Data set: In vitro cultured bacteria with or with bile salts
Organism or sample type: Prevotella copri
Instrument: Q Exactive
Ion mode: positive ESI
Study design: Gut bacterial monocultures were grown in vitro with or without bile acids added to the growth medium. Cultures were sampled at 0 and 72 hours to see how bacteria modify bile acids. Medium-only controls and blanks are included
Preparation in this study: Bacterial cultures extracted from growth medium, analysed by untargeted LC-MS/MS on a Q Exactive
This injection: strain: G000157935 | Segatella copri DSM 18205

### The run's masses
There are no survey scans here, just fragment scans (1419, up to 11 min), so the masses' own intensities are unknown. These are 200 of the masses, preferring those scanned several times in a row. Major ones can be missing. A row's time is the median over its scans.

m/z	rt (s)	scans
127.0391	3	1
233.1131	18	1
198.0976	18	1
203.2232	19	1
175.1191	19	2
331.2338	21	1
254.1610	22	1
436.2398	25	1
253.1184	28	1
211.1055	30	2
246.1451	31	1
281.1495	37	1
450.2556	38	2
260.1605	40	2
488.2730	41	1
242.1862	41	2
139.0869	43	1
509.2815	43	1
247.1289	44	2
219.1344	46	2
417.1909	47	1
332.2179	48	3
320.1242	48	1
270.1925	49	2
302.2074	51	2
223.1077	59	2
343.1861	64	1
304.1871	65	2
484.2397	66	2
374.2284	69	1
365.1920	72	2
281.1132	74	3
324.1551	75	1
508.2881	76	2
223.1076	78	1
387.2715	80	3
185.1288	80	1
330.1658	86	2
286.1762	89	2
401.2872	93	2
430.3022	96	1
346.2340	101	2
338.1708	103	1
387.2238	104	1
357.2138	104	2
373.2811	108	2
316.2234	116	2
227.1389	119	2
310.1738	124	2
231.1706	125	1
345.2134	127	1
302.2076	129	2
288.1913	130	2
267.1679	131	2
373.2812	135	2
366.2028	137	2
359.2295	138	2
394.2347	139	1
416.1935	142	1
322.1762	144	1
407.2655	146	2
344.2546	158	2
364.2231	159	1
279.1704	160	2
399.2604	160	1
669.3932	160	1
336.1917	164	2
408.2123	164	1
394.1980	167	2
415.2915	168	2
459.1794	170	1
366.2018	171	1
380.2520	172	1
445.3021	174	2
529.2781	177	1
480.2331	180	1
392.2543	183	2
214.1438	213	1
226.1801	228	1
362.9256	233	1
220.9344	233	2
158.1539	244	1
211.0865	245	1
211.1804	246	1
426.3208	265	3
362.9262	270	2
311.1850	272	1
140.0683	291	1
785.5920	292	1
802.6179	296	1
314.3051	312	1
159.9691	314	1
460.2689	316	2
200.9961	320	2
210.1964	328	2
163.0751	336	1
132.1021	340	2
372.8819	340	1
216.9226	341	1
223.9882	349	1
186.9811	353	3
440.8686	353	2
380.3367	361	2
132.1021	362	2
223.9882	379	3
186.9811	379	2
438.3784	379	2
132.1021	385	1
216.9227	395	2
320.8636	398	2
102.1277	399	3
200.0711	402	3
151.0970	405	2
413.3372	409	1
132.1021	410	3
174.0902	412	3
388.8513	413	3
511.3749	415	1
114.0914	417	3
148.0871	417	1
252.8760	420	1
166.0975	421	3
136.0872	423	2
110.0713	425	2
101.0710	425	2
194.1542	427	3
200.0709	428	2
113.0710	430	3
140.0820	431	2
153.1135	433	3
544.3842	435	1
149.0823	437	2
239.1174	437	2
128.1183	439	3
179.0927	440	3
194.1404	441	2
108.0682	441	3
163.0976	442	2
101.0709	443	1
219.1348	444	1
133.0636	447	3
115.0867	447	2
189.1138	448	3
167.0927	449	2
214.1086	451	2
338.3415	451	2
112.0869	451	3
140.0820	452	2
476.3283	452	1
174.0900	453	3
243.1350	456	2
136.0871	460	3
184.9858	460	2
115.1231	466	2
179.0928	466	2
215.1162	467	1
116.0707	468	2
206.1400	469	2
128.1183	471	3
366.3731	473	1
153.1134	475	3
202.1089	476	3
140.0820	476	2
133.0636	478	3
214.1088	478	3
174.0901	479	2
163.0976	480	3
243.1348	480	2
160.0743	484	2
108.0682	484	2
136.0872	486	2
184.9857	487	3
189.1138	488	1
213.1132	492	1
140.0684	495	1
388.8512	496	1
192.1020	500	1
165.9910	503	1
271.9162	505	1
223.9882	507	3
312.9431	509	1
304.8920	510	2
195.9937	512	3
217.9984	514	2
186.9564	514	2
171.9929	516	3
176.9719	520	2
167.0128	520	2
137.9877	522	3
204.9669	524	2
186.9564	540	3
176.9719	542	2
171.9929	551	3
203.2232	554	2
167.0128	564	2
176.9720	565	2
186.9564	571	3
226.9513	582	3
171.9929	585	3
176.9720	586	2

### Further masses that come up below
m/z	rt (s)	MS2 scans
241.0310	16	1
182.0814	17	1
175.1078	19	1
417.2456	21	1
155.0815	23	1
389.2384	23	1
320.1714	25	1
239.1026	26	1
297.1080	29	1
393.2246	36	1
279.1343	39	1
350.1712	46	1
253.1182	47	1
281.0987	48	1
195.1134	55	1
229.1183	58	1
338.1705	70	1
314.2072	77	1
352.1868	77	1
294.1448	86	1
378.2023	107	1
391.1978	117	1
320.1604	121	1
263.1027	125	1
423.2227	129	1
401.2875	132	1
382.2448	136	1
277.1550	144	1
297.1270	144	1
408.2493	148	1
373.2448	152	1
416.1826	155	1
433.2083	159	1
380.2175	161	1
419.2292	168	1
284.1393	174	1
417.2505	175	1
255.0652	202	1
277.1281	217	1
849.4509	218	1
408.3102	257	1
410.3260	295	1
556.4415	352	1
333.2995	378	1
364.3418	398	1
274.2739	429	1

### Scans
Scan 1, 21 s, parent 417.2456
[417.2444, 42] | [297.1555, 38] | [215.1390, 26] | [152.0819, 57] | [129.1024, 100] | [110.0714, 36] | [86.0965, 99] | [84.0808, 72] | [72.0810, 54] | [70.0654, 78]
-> [M+H]+ of C17H32N6O6; a weak lead is Ile-Arg-Glu, CCC(C)C(N)C(=O)NC(CCCN=C(N)N)C(=O)NC(CCC(=O)O)C(=O)O or something close to it. Class: Polypeptides.
Peak assignments: 70.0654 C4H8N+; 72.0810 C4H10N+; 84.0808 C5H10N+; 86.0965 C5H12N+; 110.0714 C5H8N3+; 129.1024 C6H13N2O+; 152.0819 C7H10N3O+; 215.1390 C10H19N2O3+; 297.1555 C13H21N4O4+; 417.2444 C17H33N6O6+ precursor

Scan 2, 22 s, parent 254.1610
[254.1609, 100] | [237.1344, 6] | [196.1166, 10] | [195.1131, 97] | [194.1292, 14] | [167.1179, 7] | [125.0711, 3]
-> [M+H]+ of C11H19N5O2; a weak lead is Verpacamide A, NC(N)=NCCCC1NC(=O)C2CCCN2C1=O or something close to it. Class: Carboxylic acids and derivatives.
Peak assignments: 167.1179 C9H15N2O+ (C2H5N3O lost); 194.1292 C10H16N3O+ (CH4N2O lost); 195.1131 C10H15N2O2+ (CH5N3 lost); 237.1344 C11H17N4O2+ (NH3 lost); 254.1609 C11H20N5O2+ precursor

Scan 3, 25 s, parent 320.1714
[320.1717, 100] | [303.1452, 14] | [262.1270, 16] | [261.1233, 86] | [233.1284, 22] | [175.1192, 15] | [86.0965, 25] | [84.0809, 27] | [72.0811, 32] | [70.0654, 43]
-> [M+H]+ of C15H21N5O3; probably N=C(N)NCCCC1NC(=O)C(Cc2ccc(O)cc2)NC1=O or a near isomer.
Peak assignments: 70.0654 C4H8N+; 72.0811 C4H10N+; 84.0809 C5H10N+; 86.0965 C5H12N+; 175.1192 C6H15N4O2+; 233.1284 C13H17N2O2+ (C2H5N3O lost); 261.1233 C14H17N2O3+ (CH5N3 lost); 303.1452 C15H19N4O3+ (NH3 lost); 320.1717 C15H22N5O3+ precursor

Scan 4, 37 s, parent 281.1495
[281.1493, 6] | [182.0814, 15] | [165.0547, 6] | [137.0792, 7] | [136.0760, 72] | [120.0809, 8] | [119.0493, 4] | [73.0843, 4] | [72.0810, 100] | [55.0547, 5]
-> Formula C14H20N2O4, ion [M+H]+. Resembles Val-Tyr (CC(C)C(N)C(=O)NC(Cc1ccc(O)cc1)C(=O)O) but not peak for peak; possibly an isomer. The isomer Tyrosyl-Valine (CC(C)C(NC(=O)C(N)Cc1ccc(O)cc1)C(=O)O) fits about as well.
Peak assignments: 55.0547 C4H7+; 72.0810 C4H10N+; 119.0493 C8H7O+; 136.0760 C8H10NO+; 165.0547 C9H9O3+; 182.0814 C9H12NO3+ (C5H9NO lost); 281.1493 C14H21N2O4+ precursor

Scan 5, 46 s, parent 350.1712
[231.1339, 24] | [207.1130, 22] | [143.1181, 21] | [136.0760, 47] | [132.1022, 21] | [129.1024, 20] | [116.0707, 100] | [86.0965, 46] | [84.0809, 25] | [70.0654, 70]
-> [M+H]+ of C17H23N3O5; a weak lead is Ala-Tyr-Pro, CC(N)C(=O)NC(Cc1ccc(O)cc1)C(=O)N1CCCC1C(=O)O or something close to it.
Peak assignments: 70.0654 C4H8N+; 84.0809 C5H10N+; 86.0965 C5H12N+; 116.0707 C5H10NO2+; 129.1024 C6H13N2O+; 132.1022 C6H14NO2+; 136.0760 C8H10NO+; 143.1181 C7H15N2O+; 207.1130 C11H15N2O2+; 231.1339 C10H19N2O4+
Ranked candidates for C17H23N3O5 [M+H]+: 0.11 Ala-Tyr-Pro, CC(N)C(=O)NC(Cc1ccc(O)cc1)C(=O)N1CCCC1C(=O)O; 0.09 Tyr-Ala-Pro, CC(NC(=O)C(N)Cc1ccc(O)cc1)C(=O)N1CCCC1C(=O)O; 0.80 not listed

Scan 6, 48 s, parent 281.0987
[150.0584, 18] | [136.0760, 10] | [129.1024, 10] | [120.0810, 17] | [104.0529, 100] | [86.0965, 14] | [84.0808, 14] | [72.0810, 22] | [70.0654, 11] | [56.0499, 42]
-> [M+H]+ of C10H20N2O3S2; probably H-met-met-oh, CSCCC(N)C(=O)NC(CCSC)C(=O)O or a near isomer. Class: Carboxylic acids and derivatives.
Peak assignments: 56.0499 C3H6N+; 70.0654 C4H8N+; 72.0810 C4H10N+; 84.0808 C5H10N+; 86.0965 C5H12N+; 104.0529 C4H10NS+; 120.0810 C8H10N+; 129.1024 C6H13N2O+; 136.0760 C8H10NO+; 150.0584 C5H12NO2S+

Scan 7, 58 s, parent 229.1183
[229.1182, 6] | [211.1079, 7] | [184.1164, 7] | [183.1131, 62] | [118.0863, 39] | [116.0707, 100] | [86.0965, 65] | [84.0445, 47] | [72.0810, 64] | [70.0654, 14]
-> Pyroglutamylvaline, C10H16N2O4, [M+H]+, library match (level 2). SMILES C(=O)(O)C(NC(=O)C1CCC(=O)N1)C(C)C. Belongs to Carboxylic acids and derivatives.
Peak assignments: 70.0654 C4H8N+ pyrrolinium (proline/pyrrolidine immonium); 72.0810 C4H10N+ valine immonium; 84.0445 C4H6NO+ from *C1CCC(=O)N1; 86.0965 C5H12N+; 116.0707 C5H10NO2+; 118.0863 C5H12NO2+; 183.1131 C9H15N2O2+ (CH2O2 lost); 211.1079 C10H15N2O3+ (H2O lost); 229.1182 C10H17N2O4+ precursor

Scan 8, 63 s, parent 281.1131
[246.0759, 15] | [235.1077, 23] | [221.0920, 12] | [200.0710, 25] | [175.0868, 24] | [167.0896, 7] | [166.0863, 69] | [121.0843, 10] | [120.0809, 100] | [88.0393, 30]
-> Asp-Phe, C13H16N2O5, [M+H]+, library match (level 2). SMILES C(=O)(O)C(Cc1ccccc1)NC(=O)C(N)CC(=O)O.
Peak assignments: 88.0393 C3H6NO2+; 120.0809 C8H10N+ phenylalanine immonium; 166.0863 C9H12NO2+ from *NC(Cc1ccccc1)C(=O)O; 175.0868 C10H11N2O+; 200.0710 C12H10NO2+; 221.0920 C11H13N2O3+ from *C(N)C(=O)NC(Cc1ccccc1)C(=O)O; 235.1077 C12H15N2O3+ (CH2O2 lost); 246.0759 C13H12NO4+ (H2O + NH3 lost)

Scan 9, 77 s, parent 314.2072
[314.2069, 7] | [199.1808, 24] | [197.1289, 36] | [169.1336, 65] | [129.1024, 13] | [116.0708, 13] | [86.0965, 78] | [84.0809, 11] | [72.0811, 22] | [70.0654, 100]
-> [M+H]+ of C15H27N3O4; a weak lead is Pro-Val-Val, CC(C)C(NC(=O)C(NC(=O)C1CCCN1)C(C)C)C(=O)O or something close to it.
Peak assignments: 70.0654 C4H8N+; 72.0811 C4H10N+; 84.0809 C5H10N+; 86.0965 C5H12N+; 116.0708 C5H10NO2+; 129.1024 C6H13N2O+; 169.1336 C9H17N2O+; 197.1289 C10H17N2O2+; 199.1808 C11H23N2O+; 314.2069 C15H28N3O4+ precursor

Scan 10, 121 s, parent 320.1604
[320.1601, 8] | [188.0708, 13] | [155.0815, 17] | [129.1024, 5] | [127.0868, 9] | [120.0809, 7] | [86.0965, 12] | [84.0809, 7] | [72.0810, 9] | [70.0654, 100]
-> [M+H]+ of C16H21N3O4; a weak lead is Pro-Gly-Phe, O=C(CNC(=O)C1CCCN1)NC(Cc1ccccc1)C(=O)O or something close to it.
Peak assignments: 70.0654 C4H8N+; 72.0810 C4H10N+; 84.0809 C5H10N+; 86.0965 C5H12N+; 120.0809 C8H10N+; 127.0868 C6H11N2O+; 129.1024 C6H13N2O+; 155.0815 C7H11N2O2+; 188.0708 C11H10NO2+; 320.1601 C16H22N3O4+ precursor

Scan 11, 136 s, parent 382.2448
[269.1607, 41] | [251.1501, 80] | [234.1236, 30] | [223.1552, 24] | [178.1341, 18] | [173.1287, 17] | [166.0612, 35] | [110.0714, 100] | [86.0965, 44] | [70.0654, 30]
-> [M+H]+ of C18H31N5O4; a weak lead is CCC(C)C(NC(=O)C(Cc1cnc[nH]1)NC(=O)C(N)CC(C)C)C(=O)O or something close to it. Class: Polypeptides.
Peak assignments: 70.0654 C4H8N+; 86.0965 C5H12N+; 110.0714 C5H8N3+; 166.0612 C7H8N3O2+; 173.1287 C8H17N2O2+; 178.1341 C10H16N3+; 223.1552 C11H19N4O+; 234.1236 C12H16N3O2+; 251.1501 C12H19N4O2+; 269.1607 C12H21N4O3+

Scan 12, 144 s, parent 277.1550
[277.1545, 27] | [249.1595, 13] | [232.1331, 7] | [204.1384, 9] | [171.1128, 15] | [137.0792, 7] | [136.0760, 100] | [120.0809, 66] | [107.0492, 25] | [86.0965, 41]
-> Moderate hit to Cyclo(Tyr-Leu), CC(C)CC1NC(=O)C(Cc2ccc(O)cc2)NC1=O; C15H20N2O3 as [M+H]+. The formula is firmer than the structure. Belongs to Carboxylic acids and derivatives.
Peak assignments: 86.0965 C5H12N+; 107.0492 C7H7O+; 136.0760 C8H10NO+; 171.1128 C8H15N2O2+; 204.1384 C13H18NO+ (C2H3NO2 lost); 232.1331 C14H18NO2+ (CH3NO lost); 249.1595 C14H21N2O2+ (CO lost); 277.1545 C15H21N2O3+ precursor

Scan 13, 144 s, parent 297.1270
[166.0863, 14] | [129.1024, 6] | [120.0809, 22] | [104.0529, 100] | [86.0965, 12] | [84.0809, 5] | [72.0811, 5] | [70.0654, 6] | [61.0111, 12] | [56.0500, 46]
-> Level 2: H-Met-Phe-OH | C14H20N2O3S | [M+H]+ | CSCCC(N)C(=O)NC(Cc1ccccc1)C(=O)O.
Peak assignments: 56.0500 C3H6N+; 61.0111 C2H5S+; 70.0654 C4H8N+; 72.0811 C4H10N+; 84.0809 C5H10N+; 86.0965 C5H12N+; 104.0529 C4H10NS+ from *C(N)CCSC; 120.0809 C8H10N+ phenylalanine immonium; 166.0863 C9H12NO2+ from *NC(Cc1ccccc1)C(=O)O

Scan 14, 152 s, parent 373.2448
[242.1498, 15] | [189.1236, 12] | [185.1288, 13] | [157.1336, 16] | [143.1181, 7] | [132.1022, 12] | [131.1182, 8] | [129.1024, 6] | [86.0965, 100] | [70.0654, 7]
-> [M+H]+ of C17H32N4O5; a weak lead is Gln-Leu-Ile, CCC(C)C(NC(=O)C(CC(C)C)NC(=O)C(N)CCC(N)=O)C(=O)O or something close to it.
Peak assignments: 70.0654 C4H8N+; 86.0965 C5H12N+; 129.1024 C6H13N2O+; 131.1182 C6H15N2O+; 132.1022 C6H14NO2+; 143.1181 C7H15N2O+; 157.1336 C8H17N2O+; 185.1288 C9H17N2O2+; 189.1236 C8H17N2O3+; 242.1498 C11H20N3O3+

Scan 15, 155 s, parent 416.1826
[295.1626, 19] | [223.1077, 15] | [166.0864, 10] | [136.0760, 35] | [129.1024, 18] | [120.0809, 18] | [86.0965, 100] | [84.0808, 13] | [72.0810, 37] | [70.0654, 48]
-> [M+H]+ of C21H25N3O6; a weak lead is Tyr-Ser-Phe, NC(Cc1ccc(O)cc1)C(=O)NC(CO)C(=O)NC(Cc1ccccc1)C(=O)O or something close to it.
Peak assignments: 70.0654 C4H8N+; 72.0810 C4H10N+; 84.0808 C5H10N+; 86.0965 C5H12N+; 120.0809 C8H10N+; 129.1024 C6H13N2O+; 136.0760 C8H10NO+; 166.0864 C9H12NO2+; 223.1077 C11H15N2O3+
Ranked candidates for C21H25N3O6 [M+H]+: 0.23 Tyr-Ser-Phe, NC(Cc1ccc(O)cc1)C(=O)NC(CO)C(=O)NC(Cc1ccccc1)C(=O)O; 0.05 Ser-Tyr-Phe, NC(CO)C(=O)NC(Cc1ccc(O)cc1)C(=O)NC(Cc1ccccc1)C(=O)O; 0.72 not listed

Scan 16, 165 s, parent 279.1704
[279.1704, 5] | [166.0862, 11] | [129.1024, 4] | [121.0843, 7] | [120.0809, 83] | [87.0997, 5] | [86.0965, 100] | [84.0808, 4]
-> [M+H]+, C15H22N2O3, c1ccccc1CC(NC(=O)C(N)CC(C)C)C(=O)O, H-Leu-Phe-OH [level 2] A positional isomer or stereoisomer could give the same spectrum.
Peak assignments: 84.0808 C5H10N+; 86.0965 C5H12N+; 120.0809 C8H10N+; 129.1024 C6H13N2O+; 166.0862 C9H12NO2+; 279.1704 C15H23N2O3+ precursor

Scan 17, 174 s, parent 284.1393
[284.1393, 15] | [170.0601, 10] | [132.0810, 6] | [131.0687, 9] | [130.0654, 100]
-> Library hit: cyclo(L-Trp-L-Pro); C16H17N3O2; [M+H]+; c12ccccc1c(CC1NC(=O)C3CCCN3C1=O)c[nH]2. Compound class: Organic acids and derivatives > Carboxylic acids and derivatives.
Peak assignments: 130.0654 C9H8N+ indolylmethyl (quinolinium); 132.0810 C9H10N+ from *Cc1c[nH]c2ccccc12; 170.0601 C11H8NO+; 284.1393 C16H18N3O2+ precursor

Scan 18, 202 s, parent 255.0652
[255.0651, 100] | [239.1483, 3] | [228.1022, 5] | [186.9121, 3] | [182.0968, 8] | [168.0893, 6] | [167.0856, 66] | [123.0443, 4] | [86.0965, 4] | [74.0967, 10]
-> [M+H]+ of C15H10O4; a weak lead is Daidzein, O=c1c(-c2ccc(O)cc2)coc2cc(O)ccc12 or something close to it.
Peak assignments: 123.0443 C7H7O2+; 167.0856 C13H11+ (C2O4 lost); 255.0651 C15H11O4+ precursor
Ranked candidates for C15H10O4 [M+H]+: 0.16 Daidzein, O=c1c(-c2ccc(O)cc2)coc2cc(O)ccc12; 0.04 Hispidol, O=C1C(=Cc2ccc(O)cc2)Oc2cc(O)ccc21; 0.04 3,7-dihydroxyflavone, O=c1c(O)c(-c2ccccc2)oc2cc(O)ccc12; 0.76 not listed

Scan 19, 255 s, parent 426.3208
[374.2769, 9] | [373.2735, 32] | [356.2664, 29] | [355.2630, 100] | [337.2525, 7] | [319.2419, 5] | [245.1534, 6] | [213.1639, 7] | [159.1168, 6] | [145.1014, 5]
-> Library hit: cholic acid; C24H40O5; [M+NH4]+; C1CC2(C)C(CC1O)CC(O)C1C2CC(O)C2(C)C(C(C)CCC(=O)O)CCC12.
Peak assignments: 145.1014 C11H13+; 159.1168 C12H15+; 213.1639 C16H21+; 337.2525 C24H33O+; 355.2630 C24H35O2+; 373.2735 C24H37O3+ (2 H2O + NH3 lost)

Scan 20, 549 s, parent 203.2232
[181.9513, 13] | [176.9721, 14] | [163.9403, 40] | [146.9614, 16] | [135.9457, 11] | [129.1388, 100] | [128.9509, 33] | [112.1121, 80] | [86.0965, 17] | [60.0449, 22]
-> [M+H]+ of C10H26N4, probably Spermine, NCCCNCCCCNCCCN. Much of the strong signal is not assigned to this ion.

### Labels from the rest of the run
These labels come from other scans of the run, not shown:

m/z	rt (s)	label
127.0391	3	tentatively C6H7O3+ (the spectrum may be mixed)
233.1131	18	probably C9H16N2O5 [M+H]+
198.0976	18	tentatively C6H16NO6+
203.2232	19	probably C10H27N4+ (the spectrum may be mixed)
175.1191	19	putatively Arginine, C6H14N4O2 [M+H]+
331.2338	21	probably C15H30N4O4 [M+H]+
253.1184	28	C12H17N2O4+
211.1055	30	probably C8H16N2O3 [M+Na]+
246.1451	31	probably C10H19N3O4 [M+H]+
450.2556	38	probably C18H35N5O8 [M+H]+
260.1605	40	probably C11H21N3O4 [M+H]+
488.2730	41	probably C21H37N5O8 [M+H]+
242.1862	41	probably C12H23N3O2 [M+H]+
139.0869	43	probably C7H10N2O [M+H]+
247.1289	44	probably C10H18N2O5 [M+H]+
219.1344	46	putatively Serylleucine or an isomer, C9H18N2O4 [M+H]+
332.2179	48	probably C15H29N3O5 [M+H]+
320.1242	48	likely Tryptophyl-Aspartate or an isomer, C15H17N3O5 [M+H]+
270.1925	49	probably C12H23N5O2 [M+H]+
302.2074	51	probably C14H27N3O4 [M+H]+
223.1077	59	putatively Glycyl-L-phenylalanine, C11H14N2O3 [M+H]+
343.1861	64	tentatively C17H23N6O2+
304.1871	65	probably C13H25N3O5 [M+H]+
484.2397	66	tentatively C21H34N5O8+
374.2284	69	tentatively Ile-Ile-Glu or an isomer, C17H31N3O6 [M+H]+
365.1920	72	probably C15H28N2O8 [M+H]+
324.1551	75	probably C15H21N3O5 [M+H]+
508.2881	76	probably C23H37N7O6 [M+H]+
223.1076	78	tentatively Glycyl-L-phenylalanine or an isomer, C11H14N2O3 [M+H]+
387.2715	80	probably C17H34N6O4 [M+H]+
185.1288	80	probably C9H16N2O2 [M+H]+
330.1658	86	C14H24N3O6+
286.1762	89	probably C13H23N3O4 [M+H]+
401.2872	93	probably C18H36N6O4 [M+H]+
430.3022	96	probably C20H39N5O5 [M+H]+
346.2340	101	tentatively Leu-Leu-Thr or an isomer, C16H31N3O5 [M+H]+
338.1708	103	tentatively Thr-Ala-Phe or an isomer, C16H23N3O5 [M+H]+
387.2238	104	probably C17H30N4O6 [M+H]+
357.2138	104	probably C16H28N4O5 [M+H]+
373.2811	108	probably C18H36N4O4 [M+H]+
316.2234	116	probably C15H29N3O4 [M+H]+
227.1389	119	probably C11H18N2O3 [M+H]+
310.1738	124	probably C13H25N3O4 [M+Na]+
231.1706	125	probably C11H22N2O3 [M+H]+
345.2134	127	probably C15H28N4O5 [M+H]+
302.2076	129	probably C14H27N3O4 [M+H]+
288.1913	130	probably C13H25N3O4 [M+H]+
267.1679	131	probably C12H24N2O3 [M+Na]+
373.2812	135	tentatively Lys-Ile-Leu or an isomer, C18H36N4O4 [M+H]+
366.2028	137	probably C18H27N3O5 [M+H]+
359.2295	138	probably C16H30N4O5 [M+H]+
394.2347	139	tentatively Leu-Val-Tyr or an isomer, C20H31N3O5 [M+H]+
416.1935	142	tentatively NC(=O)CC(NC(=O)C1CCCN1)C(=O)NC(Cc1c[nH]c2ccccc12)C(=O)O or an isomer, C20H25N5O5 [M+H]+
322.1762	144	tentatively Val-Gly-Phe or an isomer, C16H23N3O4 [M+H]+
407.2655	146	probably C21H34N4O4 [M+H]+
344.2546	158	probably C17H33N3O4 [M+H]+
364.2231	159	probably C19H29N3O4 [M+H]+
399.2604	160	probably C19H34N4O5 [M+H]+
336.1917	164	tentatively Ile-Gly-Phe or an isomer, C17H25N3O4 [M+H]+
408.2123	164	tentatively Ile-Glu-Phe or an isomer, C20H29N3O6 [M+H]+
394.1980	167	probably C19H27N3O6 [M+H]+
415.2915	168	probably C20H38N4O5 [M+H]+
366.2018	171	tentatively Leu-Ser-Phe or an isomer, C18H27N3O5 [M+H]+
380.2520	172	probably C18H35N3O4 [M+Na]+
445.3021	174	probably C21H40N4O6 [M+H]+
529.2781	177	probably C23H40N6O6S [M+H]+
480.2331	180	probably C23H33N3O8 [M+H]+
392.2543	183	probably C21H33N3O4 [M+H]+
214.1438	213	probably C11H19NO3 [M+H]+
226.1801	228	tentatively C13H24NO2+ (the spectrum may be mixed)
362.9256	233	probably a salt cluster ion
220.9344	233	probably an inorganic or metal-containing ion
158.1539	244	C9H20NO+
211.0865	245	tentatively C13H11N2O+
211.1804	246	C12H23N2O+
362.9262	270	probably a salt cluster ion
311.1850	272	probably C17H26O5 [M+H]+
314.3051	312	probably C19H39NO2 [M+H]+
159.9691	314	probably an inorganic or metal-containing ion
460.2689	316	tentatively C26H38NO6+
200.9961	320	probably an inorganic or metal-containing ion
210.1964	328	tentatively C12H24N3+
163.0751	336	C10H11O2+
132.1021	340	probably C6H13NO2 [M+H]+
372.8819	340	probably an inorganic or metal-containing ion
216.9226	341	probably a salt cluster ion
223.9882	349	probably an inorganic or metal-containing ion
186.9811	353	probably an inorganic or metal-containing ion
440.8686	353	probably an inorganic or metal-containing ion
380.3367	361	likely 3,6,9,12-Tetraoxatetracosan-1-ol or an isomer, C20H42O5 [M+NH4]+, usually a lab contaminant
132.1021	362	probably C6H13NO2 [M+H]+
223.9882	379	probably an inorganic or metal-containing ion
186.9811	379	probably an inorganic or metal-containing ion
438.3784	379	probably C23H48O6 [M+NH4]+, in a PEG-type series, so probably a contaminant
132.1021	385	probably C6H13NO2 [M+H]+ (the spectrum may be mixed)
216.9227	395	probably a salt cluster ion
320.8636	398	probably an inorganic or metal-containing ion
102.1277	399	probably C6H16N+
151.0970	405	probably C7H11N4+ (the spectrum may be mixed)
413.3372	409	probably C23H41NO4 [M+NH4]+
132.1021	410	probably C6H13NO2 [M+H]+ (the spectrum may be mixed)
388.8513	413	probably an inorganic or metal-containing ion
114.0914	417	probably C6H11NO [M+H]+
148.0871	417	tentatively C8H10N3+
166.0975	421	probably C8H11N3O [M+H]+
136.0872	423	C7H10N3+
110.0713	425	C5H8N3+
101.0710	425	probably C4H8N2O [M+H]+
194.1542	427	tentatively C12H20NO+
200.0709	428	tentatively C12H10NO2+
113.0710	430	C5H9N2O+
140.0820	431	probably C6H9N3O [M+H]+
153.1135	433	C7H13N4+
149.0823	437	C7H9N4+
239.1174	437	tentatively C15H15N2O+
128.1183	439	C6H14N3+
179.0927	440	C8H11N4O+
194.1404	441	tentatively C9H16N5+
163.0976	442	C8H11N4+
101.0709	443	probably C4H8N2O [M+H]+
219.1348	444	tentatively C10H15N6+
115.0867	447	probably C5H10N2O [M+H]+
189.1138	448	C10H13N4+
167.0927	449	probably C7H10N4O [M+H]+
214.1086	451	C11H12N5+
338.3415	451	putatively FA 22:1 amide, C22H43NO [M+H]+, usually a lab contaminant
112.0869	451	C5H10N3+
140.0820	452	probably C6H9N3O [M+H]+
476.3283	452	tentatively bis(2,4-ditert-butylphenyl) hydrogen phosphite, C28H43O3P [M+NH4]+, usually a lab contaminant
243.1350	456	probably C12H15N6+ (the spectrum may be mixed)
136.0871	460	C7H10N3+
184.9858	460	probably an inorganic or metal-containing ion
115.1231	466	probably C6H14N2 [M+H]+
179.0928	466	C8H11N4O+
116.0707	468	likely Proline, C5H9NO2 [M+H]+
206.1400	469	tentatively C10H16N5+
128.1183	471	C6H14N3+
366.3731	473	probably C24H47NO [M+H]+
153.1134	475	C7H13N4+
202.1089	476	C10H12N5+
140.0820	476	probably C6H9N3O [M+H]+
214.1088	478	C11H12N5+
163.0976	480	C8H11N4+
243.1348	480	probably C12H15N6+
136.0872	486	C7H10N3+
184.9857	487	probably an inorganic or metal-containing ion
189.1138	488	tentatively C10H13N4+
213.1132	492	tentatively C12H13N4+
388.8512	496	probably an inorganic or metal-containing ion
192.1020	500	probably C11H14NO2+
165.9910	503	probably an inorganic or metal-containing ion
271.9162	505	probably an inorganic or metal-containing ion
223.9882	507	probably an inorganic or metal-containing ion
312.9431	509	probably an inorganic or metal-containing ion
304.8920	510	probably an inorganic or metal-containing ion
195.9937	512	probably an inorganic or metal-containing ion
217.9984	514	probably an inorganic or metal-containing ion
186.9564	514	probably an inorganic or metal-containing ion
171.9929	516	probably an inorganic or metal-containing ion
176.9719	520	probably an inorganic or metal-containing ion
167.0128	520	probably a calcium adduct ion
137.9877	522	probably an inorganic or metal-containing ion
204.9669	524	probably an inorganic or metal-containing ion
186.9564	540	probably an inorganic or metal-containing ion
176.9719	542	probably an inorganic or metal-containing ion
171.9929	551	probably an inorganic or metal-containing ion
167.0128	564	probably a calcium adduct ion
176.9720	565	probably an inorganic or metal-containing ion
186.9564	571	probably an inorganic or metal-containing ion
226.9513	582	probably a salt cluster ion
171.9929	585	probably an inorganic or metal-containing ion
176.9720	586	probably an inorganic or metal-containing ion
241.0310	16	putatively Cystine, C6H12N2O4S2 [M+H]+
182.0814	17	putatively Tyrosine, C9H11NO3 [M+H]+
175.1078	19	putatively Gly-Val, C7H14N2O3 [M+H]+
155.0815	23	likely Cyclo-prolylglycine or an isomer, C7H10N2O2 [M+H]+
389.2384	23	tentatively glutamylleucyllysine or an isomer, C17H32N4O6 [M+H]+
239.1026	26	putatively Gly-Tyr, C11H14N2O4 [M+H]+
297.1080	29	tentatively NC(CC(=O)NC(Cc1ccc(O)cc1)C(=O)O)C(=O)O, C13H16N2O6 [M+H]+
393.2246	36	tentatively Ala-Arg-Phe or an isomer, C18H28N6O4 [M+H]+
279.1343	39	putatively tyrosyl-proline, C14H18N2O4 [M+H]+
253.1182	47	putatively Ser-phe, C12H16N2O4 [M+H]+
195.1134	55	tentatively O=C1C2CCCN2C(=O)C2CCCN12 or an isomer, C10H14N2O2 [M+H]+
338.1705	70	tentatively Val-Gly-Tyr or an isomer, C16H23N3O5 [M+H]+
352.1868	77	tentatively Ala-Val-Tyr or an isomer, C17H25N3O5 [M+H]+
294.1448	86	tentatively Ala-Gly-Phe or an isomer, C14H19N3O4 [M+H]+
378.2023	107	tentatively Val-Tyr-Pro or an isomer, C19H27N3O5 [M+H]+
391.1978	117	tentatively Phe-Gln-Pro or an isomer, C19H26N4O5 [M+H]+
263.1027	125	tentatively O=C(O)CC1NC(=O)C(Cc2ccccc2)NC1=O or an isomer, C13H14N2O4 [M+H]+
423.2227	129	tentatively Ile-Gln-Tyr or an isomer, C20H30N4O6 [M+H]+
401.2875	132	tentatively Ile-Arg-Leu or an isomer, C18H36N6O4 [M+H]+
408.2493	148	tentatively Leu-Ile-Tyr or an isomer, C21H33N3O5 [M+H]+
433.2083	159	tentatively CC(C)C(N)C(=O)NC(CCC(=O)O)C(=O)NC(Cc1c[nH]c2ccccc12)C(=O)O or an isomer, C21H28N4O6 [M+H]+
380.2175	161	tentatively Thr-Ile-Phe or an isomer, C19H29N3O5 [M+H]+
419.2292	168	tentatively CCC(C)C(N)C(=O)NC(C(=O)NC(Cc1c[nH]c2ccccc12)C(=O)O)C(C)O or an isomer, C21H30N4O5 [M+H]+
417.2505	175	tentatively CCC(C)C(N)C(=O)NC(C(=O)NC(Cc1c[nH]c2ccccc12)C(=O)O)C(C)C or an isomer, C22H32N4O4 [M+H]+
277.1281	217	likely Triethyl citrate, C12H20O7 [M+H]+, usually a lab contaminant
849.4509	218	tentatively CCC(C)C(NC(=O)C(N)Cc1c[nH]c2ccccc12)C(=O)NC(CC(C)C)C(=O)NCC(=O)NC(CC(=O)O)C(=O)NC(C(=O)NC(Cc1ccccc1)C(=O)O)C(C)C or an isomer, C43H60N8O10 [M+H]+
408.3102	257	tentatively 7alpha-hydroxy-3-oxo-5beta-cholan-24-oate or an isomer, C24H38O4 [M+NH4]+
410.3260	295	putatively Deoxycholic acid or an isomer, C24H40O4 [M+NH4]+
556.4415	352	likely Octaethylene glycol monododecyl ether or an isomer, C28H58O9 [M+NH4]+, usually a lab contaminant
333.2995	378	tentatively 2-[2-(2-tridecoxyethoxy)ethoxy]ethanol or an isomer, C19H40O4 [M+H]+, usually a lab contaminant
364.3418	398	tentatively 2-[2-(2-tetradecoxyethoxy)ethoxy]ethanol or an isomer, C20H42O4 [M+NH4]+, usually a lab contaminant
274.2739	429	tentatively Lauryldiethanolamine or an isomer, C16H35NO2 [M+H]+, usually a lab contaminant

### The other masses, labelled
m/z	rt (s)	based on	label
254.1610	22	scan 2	tentatively Verpacamide A or an isomer, C11H19N5O2 [M+H]+
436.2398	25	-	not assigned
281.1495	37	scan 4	tentatively Val-Tyr or an isomer, C14H20N2O4 [M+H]+
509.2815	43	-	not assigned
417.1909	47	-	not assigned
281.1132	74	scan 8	putatively Asp-Phe, C13H16N2O5 [M+H]+
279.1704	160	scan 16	putatively H-Leu-Phe-OH or an isomer, C15H22N2O3 [M+H]+
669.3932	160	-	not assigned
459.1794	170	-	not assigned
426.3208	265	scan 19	putatively cholic acid, C24H40O5 [M+NH4]+
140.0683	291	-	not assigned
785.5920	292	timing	probably [2M+H]+ of the molecule that gives 410.3260 (putatively Deoxycholic acid or an isomer)
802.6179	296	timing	probably [2M+NH4]+ of the molecule that gives 410.3260 (putatively Deoxycholic acid or an isomer)
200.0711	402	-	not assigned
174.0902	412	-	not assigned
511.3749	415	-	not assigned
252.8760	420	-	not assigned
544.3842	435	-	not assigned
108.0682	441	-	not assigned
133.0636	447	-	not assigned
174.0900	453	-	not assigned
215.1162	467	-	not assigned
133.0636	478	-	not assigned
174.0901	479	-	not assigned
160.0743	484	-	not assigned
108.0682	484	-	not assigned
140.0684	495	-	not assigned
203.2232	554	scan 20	likely Spermine, C10H26N4 [M+H]+ (the spectrum may be mixed)
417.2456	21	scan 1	tentatively Ile-Arg-Glu or an isomer, C17H32N6O6 [M+H]+
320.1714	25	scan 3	likely N=C(N)NCCCC1NC(=O)C(Cc2ccc(O)cc2)NC1=O or an isomer, C15H21N5O3 [M+H]+
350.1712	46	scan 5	tentatively Ala-Tyr-Pro or an isomer, C17H23N3O5 [M+H]+
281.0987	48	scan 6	likely H-met-met-oh or an isomer, C10H20N2O3S2 [M+H]+
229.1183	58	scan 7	putatively Pyroglutamylvaline, C10H16N2O4 [M+H]+
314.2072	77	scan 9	tentatively Pro-Val-Val or an isomer, C15H27N3O4 [M+H]+
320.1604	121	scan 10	tentatively Pro-Gly-Phe or an isomer, C16H21N3O4 [M+H]+
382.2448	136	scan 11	tentatively CCC(C)C(NC(=O)C(Cc1cnc[nH]1)NC(=O)C(N)CC(C)C)C(=O)O or an isomer, C18H31N5O4 [M+H]+
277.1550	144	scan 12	tentatively Cyclo(Tyr-Leu) or an isomer, C15H20N2O3 [M+H]+
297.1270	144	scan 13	putatively H-Met-Phe-OH, C14H20N2O3S [M+H]+
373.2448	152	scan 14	tentatively Gln-Leu-Ile or an isomer, C17H32N4O5 [M+H]+
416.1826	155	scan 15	tentatively Tyr-Ser-Phe or an isomer, C21H25N3O6 [M+H]+
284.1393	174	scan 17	putatively cyclo(L-Trp-L-Pro), C16H17N3O2 [M+H]+
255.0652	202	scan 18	tentatively Daidzein or an isomer, C15H10O4 [M+H]+

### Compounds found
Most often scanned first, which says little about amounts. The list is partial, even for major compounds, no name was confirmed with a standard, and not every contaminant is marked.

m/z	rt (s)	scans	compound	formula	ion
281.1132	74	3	putatively Asp-Phe	C13H16N2O5	[M+H]+
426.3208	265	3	putatively cholic acid	C24H40O5	[M+NH4]+
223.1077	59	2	putatively Glycyl-L-phenylalanine	C11H14N2O3	[M+H]+
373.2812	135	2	tentatively Lys-Ile-Leu or an isomer	C18H36N4O4	[M+H]+
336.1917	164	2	tentatively Ile-Gly-Phe or an isomer	C17H25N3O4	[M+H]+
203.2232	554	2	likely Spermine (the spectrum may be mixed)	C10H26N4	[M+H]+
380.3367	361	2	likely 3,6,9,12-Tetraoxatetracosan-1-ol or an isomer, usually a lab contaminant	C20H42O5	[M+NH4]+
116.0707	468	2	likely Proline	C5H9NO2	[M+H]+
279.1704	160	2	putatively H-Leu-Phe-OH or an isomer	C15H22N2O3	[M+H]+
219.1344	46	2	putatively Serylleucine or an isomer	C9H18N2O4	[M+H]+
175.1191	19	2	putatively Arginine	C6H14N4O2	[M+H]+
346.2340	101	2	tentatively Leu-Leu-Thr or an isomer	C16H31N3O5	[M+H]+
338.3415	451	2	putatively FA 22:1 amide, usually a lab contaminant	C22H43NO	[M+H]+
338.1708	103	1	tentatively Thr-Ala-Phe or an isomer	C16H23N3O5	[M+H]+
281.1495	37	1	tentatively Val-Tyr or an isomer	C14H20N2O4	[M+H]+
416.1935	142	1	tentatively NC(=O)CC(NC(=O)C1CCCN1)C(=O)NC(Cc1c[nH]c2ccccc12)C(=O)O or an isomer	C20H25N5O5	[M+H]+
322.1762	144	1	tentatively Val-Gly-Phe or an isomer	C16H23N3O4	[M+H]+
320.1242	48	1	likely Tryptophyl-Aspartate or an isomer	C15H17N3O5	[M+H]+
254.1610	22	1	tentatively Verpacamide A or an isomer	C11H19N5O2	[M+H]+
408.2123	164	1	tentatively Ile-Glu-Phe or an isomer	C20H29N3O6	[M+H]+
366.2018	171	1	tentatively Leu-Ser-Phe or an isomer	C18H27N3O5	[M+H]+
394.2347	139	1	tentatively Leu-Val-Tyr or an isomer	C20H31N3O5	[M+H]+
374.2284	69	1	tentatively Ile-Ile-Glu or an isomer	C17H31N3O6	[M+H]+
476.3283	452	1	tentatively bis(2,4-ditert-butylphenyl) hydrogen phosphite, usually a lab contaminant	C28H43O3P	[M+NH4]+
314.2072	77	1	tentatively Pro-Val-Val or an isomer	C15H27N3O4	[M+H]+
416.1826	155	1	tentatively Tyr-Ser-Phe or an isomer	C21H25N3O6	[M+H]+
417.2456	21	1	tentatively Ile-Arg-Glu or an isomer	C17H32N6O6	[M+H]+
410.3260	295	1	putatively Deoxycholic acid or an isomer	C24H40O4	[M+NH4]+
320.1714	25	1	likely N=C(N)NCCCC1NC(=O)C(Cc2ccc(O)cc2)NC1=O or an isomer	C15H21N5O3	[M+H]+
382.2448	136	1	tentatively CCC(C)C(NC(=O)C(Cc1cnc[nH]1)NC(=O)C(N)CC(C)C)C(=O)O or an isomer	C18H31N5O4	[M+H]+
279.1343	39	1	putatively tyrosyl-proline	C14H18N2O4	[M+H]+
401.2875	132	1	tentatively Ile-Arg-Leu or an isomer	C18H36N6O4	[M+H]+
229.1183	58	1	putatively Pyroglutamylvaline	C10H16N2O4	[M+H]+
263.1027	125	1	tentatively O=C(O)CC1NC(=O)C(Cc2ccccc2)NC1=O or an isomer	C13H14N2O4	[M+H]+
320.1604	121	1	tentatively Pro-Gly-Phe or an isomer	C16H21N3O4	[M+H]+
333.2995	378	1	tentatively 2-[2-(2-tridecoxyethoxy)ethoxy]ethanol or an isomer, usually a lab contaminant	C19H40O4	[M+H]+
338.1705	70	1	tentatively Val-Gly-Tyr or an isomer	C16H23N3O5	[M+H]+
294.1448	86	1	tentatively Ala-Gly-Phe or an isomer	C14H19N3O4	[M+H]+
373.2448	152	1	tentatively Gln-Leu-Ile or an isomer	C17H32N4O5	[M+H]+
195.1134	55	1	tentatively O=C1C2CCCN2C(=O)C2CCCN12 or an isomer	C10H14N2O2	[M+H]+
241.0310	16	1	putatively Cystine	C6H12N2O4S2	[M+H]+
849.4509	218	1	tentatively CCC(C)C(NC(=O)C(N)Cc1c[nH]c2ccccc12)C(=O)NC(CC(C)C)C(=O)NCC(=O)NC(CC(=O)O)C(=O)NC(C(=O)NC(Cc1ccccc1)C(=O)O)C(C)C or an isomer	C43H60N8O10	[M+H]+
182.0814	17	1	putatively Tyrosine	C9H11NO3	[M+H]+
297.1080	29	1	tentatively NC(CC(=O)NC(Cc1ccc(O)cc1)C(=O)O)C(=O)O	C13H16N2O6	[M+H]+
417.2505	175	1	tentatively CCC(C)C(N)C(=O)NC(C(=O)NC(Cc1c[nH]c2ccccc12)C(=O)O)C(C)C or an isomer	C22H32N4O4	[M+H]+
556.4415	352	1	likely Octaethylene glycol monododecyl ether or an isomer, usually a lab contaminant	C28H58O9	[M+NH4]+
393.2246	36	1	tentatively Ala-Arg-Phe or an isomer	C18H28N6O4	[M+H]+
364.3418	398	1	tentatively 2-[2-(2-tetradecoxyethoxy)ethoxy]ethanol or an isomer, usually a lab contaminant	C20H42O4	[M+NH4]+
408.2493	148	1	tentatively Leu-Ile-Tyr or an isomer	C21H33N3O5	[M+H]+
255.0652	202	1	tentatively Daidzein or an isomer	C15H10O4	[M+H]+
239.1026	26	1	putatively Gly-Tyr	C11H14N2O4	[M+H]+
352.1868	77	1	tentatively Ala-Val-Tyr or an isomer	C17H25N3O5	[M+H]+
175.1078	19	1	putatively Gly-Val	C7H14N2O3	[M+H]+
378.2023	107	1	tentatively Val-Tyr-Pro or an isomer	C19H27N3O5	[M+H]+
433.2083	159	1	tentatively CC(C)C(N)C(=O)NC(CCC(=O)O)C(=O)NC(Cc1c[nH]c2ccccc12)C(=O)O or an isomer	C21H28N4O6	[M+H]+
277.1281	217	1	likely Triethyl citrate, usually a lab contaminant	C12H20O7	[M+H]+
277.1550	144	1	tentatively Cyclo(Tyr-Leu) or an isomer	C15H20N2O3	[M+H]+
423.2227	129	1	tentatively Ile-Gln-Tyr or an isomer	C20H30N4O6	[M+H]+
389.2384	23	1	tentatively glutamylleucyllysine or an isomer	C17H32N4O6	[M+H]+
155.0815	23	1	likely Cyclo-prolylglycine or an isomer	C7H10N2O2	[M+H]+
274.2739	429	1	tentatively Lauryldiethanolamine or an isomer, usually a lab contaminant	C16H35NO2	[M+H]+
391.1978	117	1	tentatively Phe-Gln-Pro or an isomer	C19H26N4O5	[M+H]+
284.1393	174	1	putatively cyclo(L-Trp-L-Pro)	C16H17N3O2	[M+H]+
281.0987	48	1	likely H-met-met-oh or an isomer	C10H20N2O3S2	[M+H]+
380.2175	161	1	tentatively Thr-Ile-Phe or an isomer	C19H29N3O5	[M+H]+
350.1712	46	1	tentatively Ala-Tyr-Pro or an isomer	C17H23N3O5	[M+H]+
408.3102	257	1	tentatively 7alpha-hydroxy-3-oxo-5beta-cholan-24-oate or an isomer	C24H38O4	[M+NH4]+
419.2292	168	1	tentatively CCC(C)C(N)C(=O)NC(C(=O)NC(Cc1c[nH]c2ccccc12)C(=O)O)C(C)O or an isomer	C21H30N4O5	[M+H]+
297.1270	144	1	putatively H-Met-Phe-OH	C14H20N2O3S	[M+H]+
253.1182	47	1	putatively Ser-phe	C12H16N2O4	[M+H]+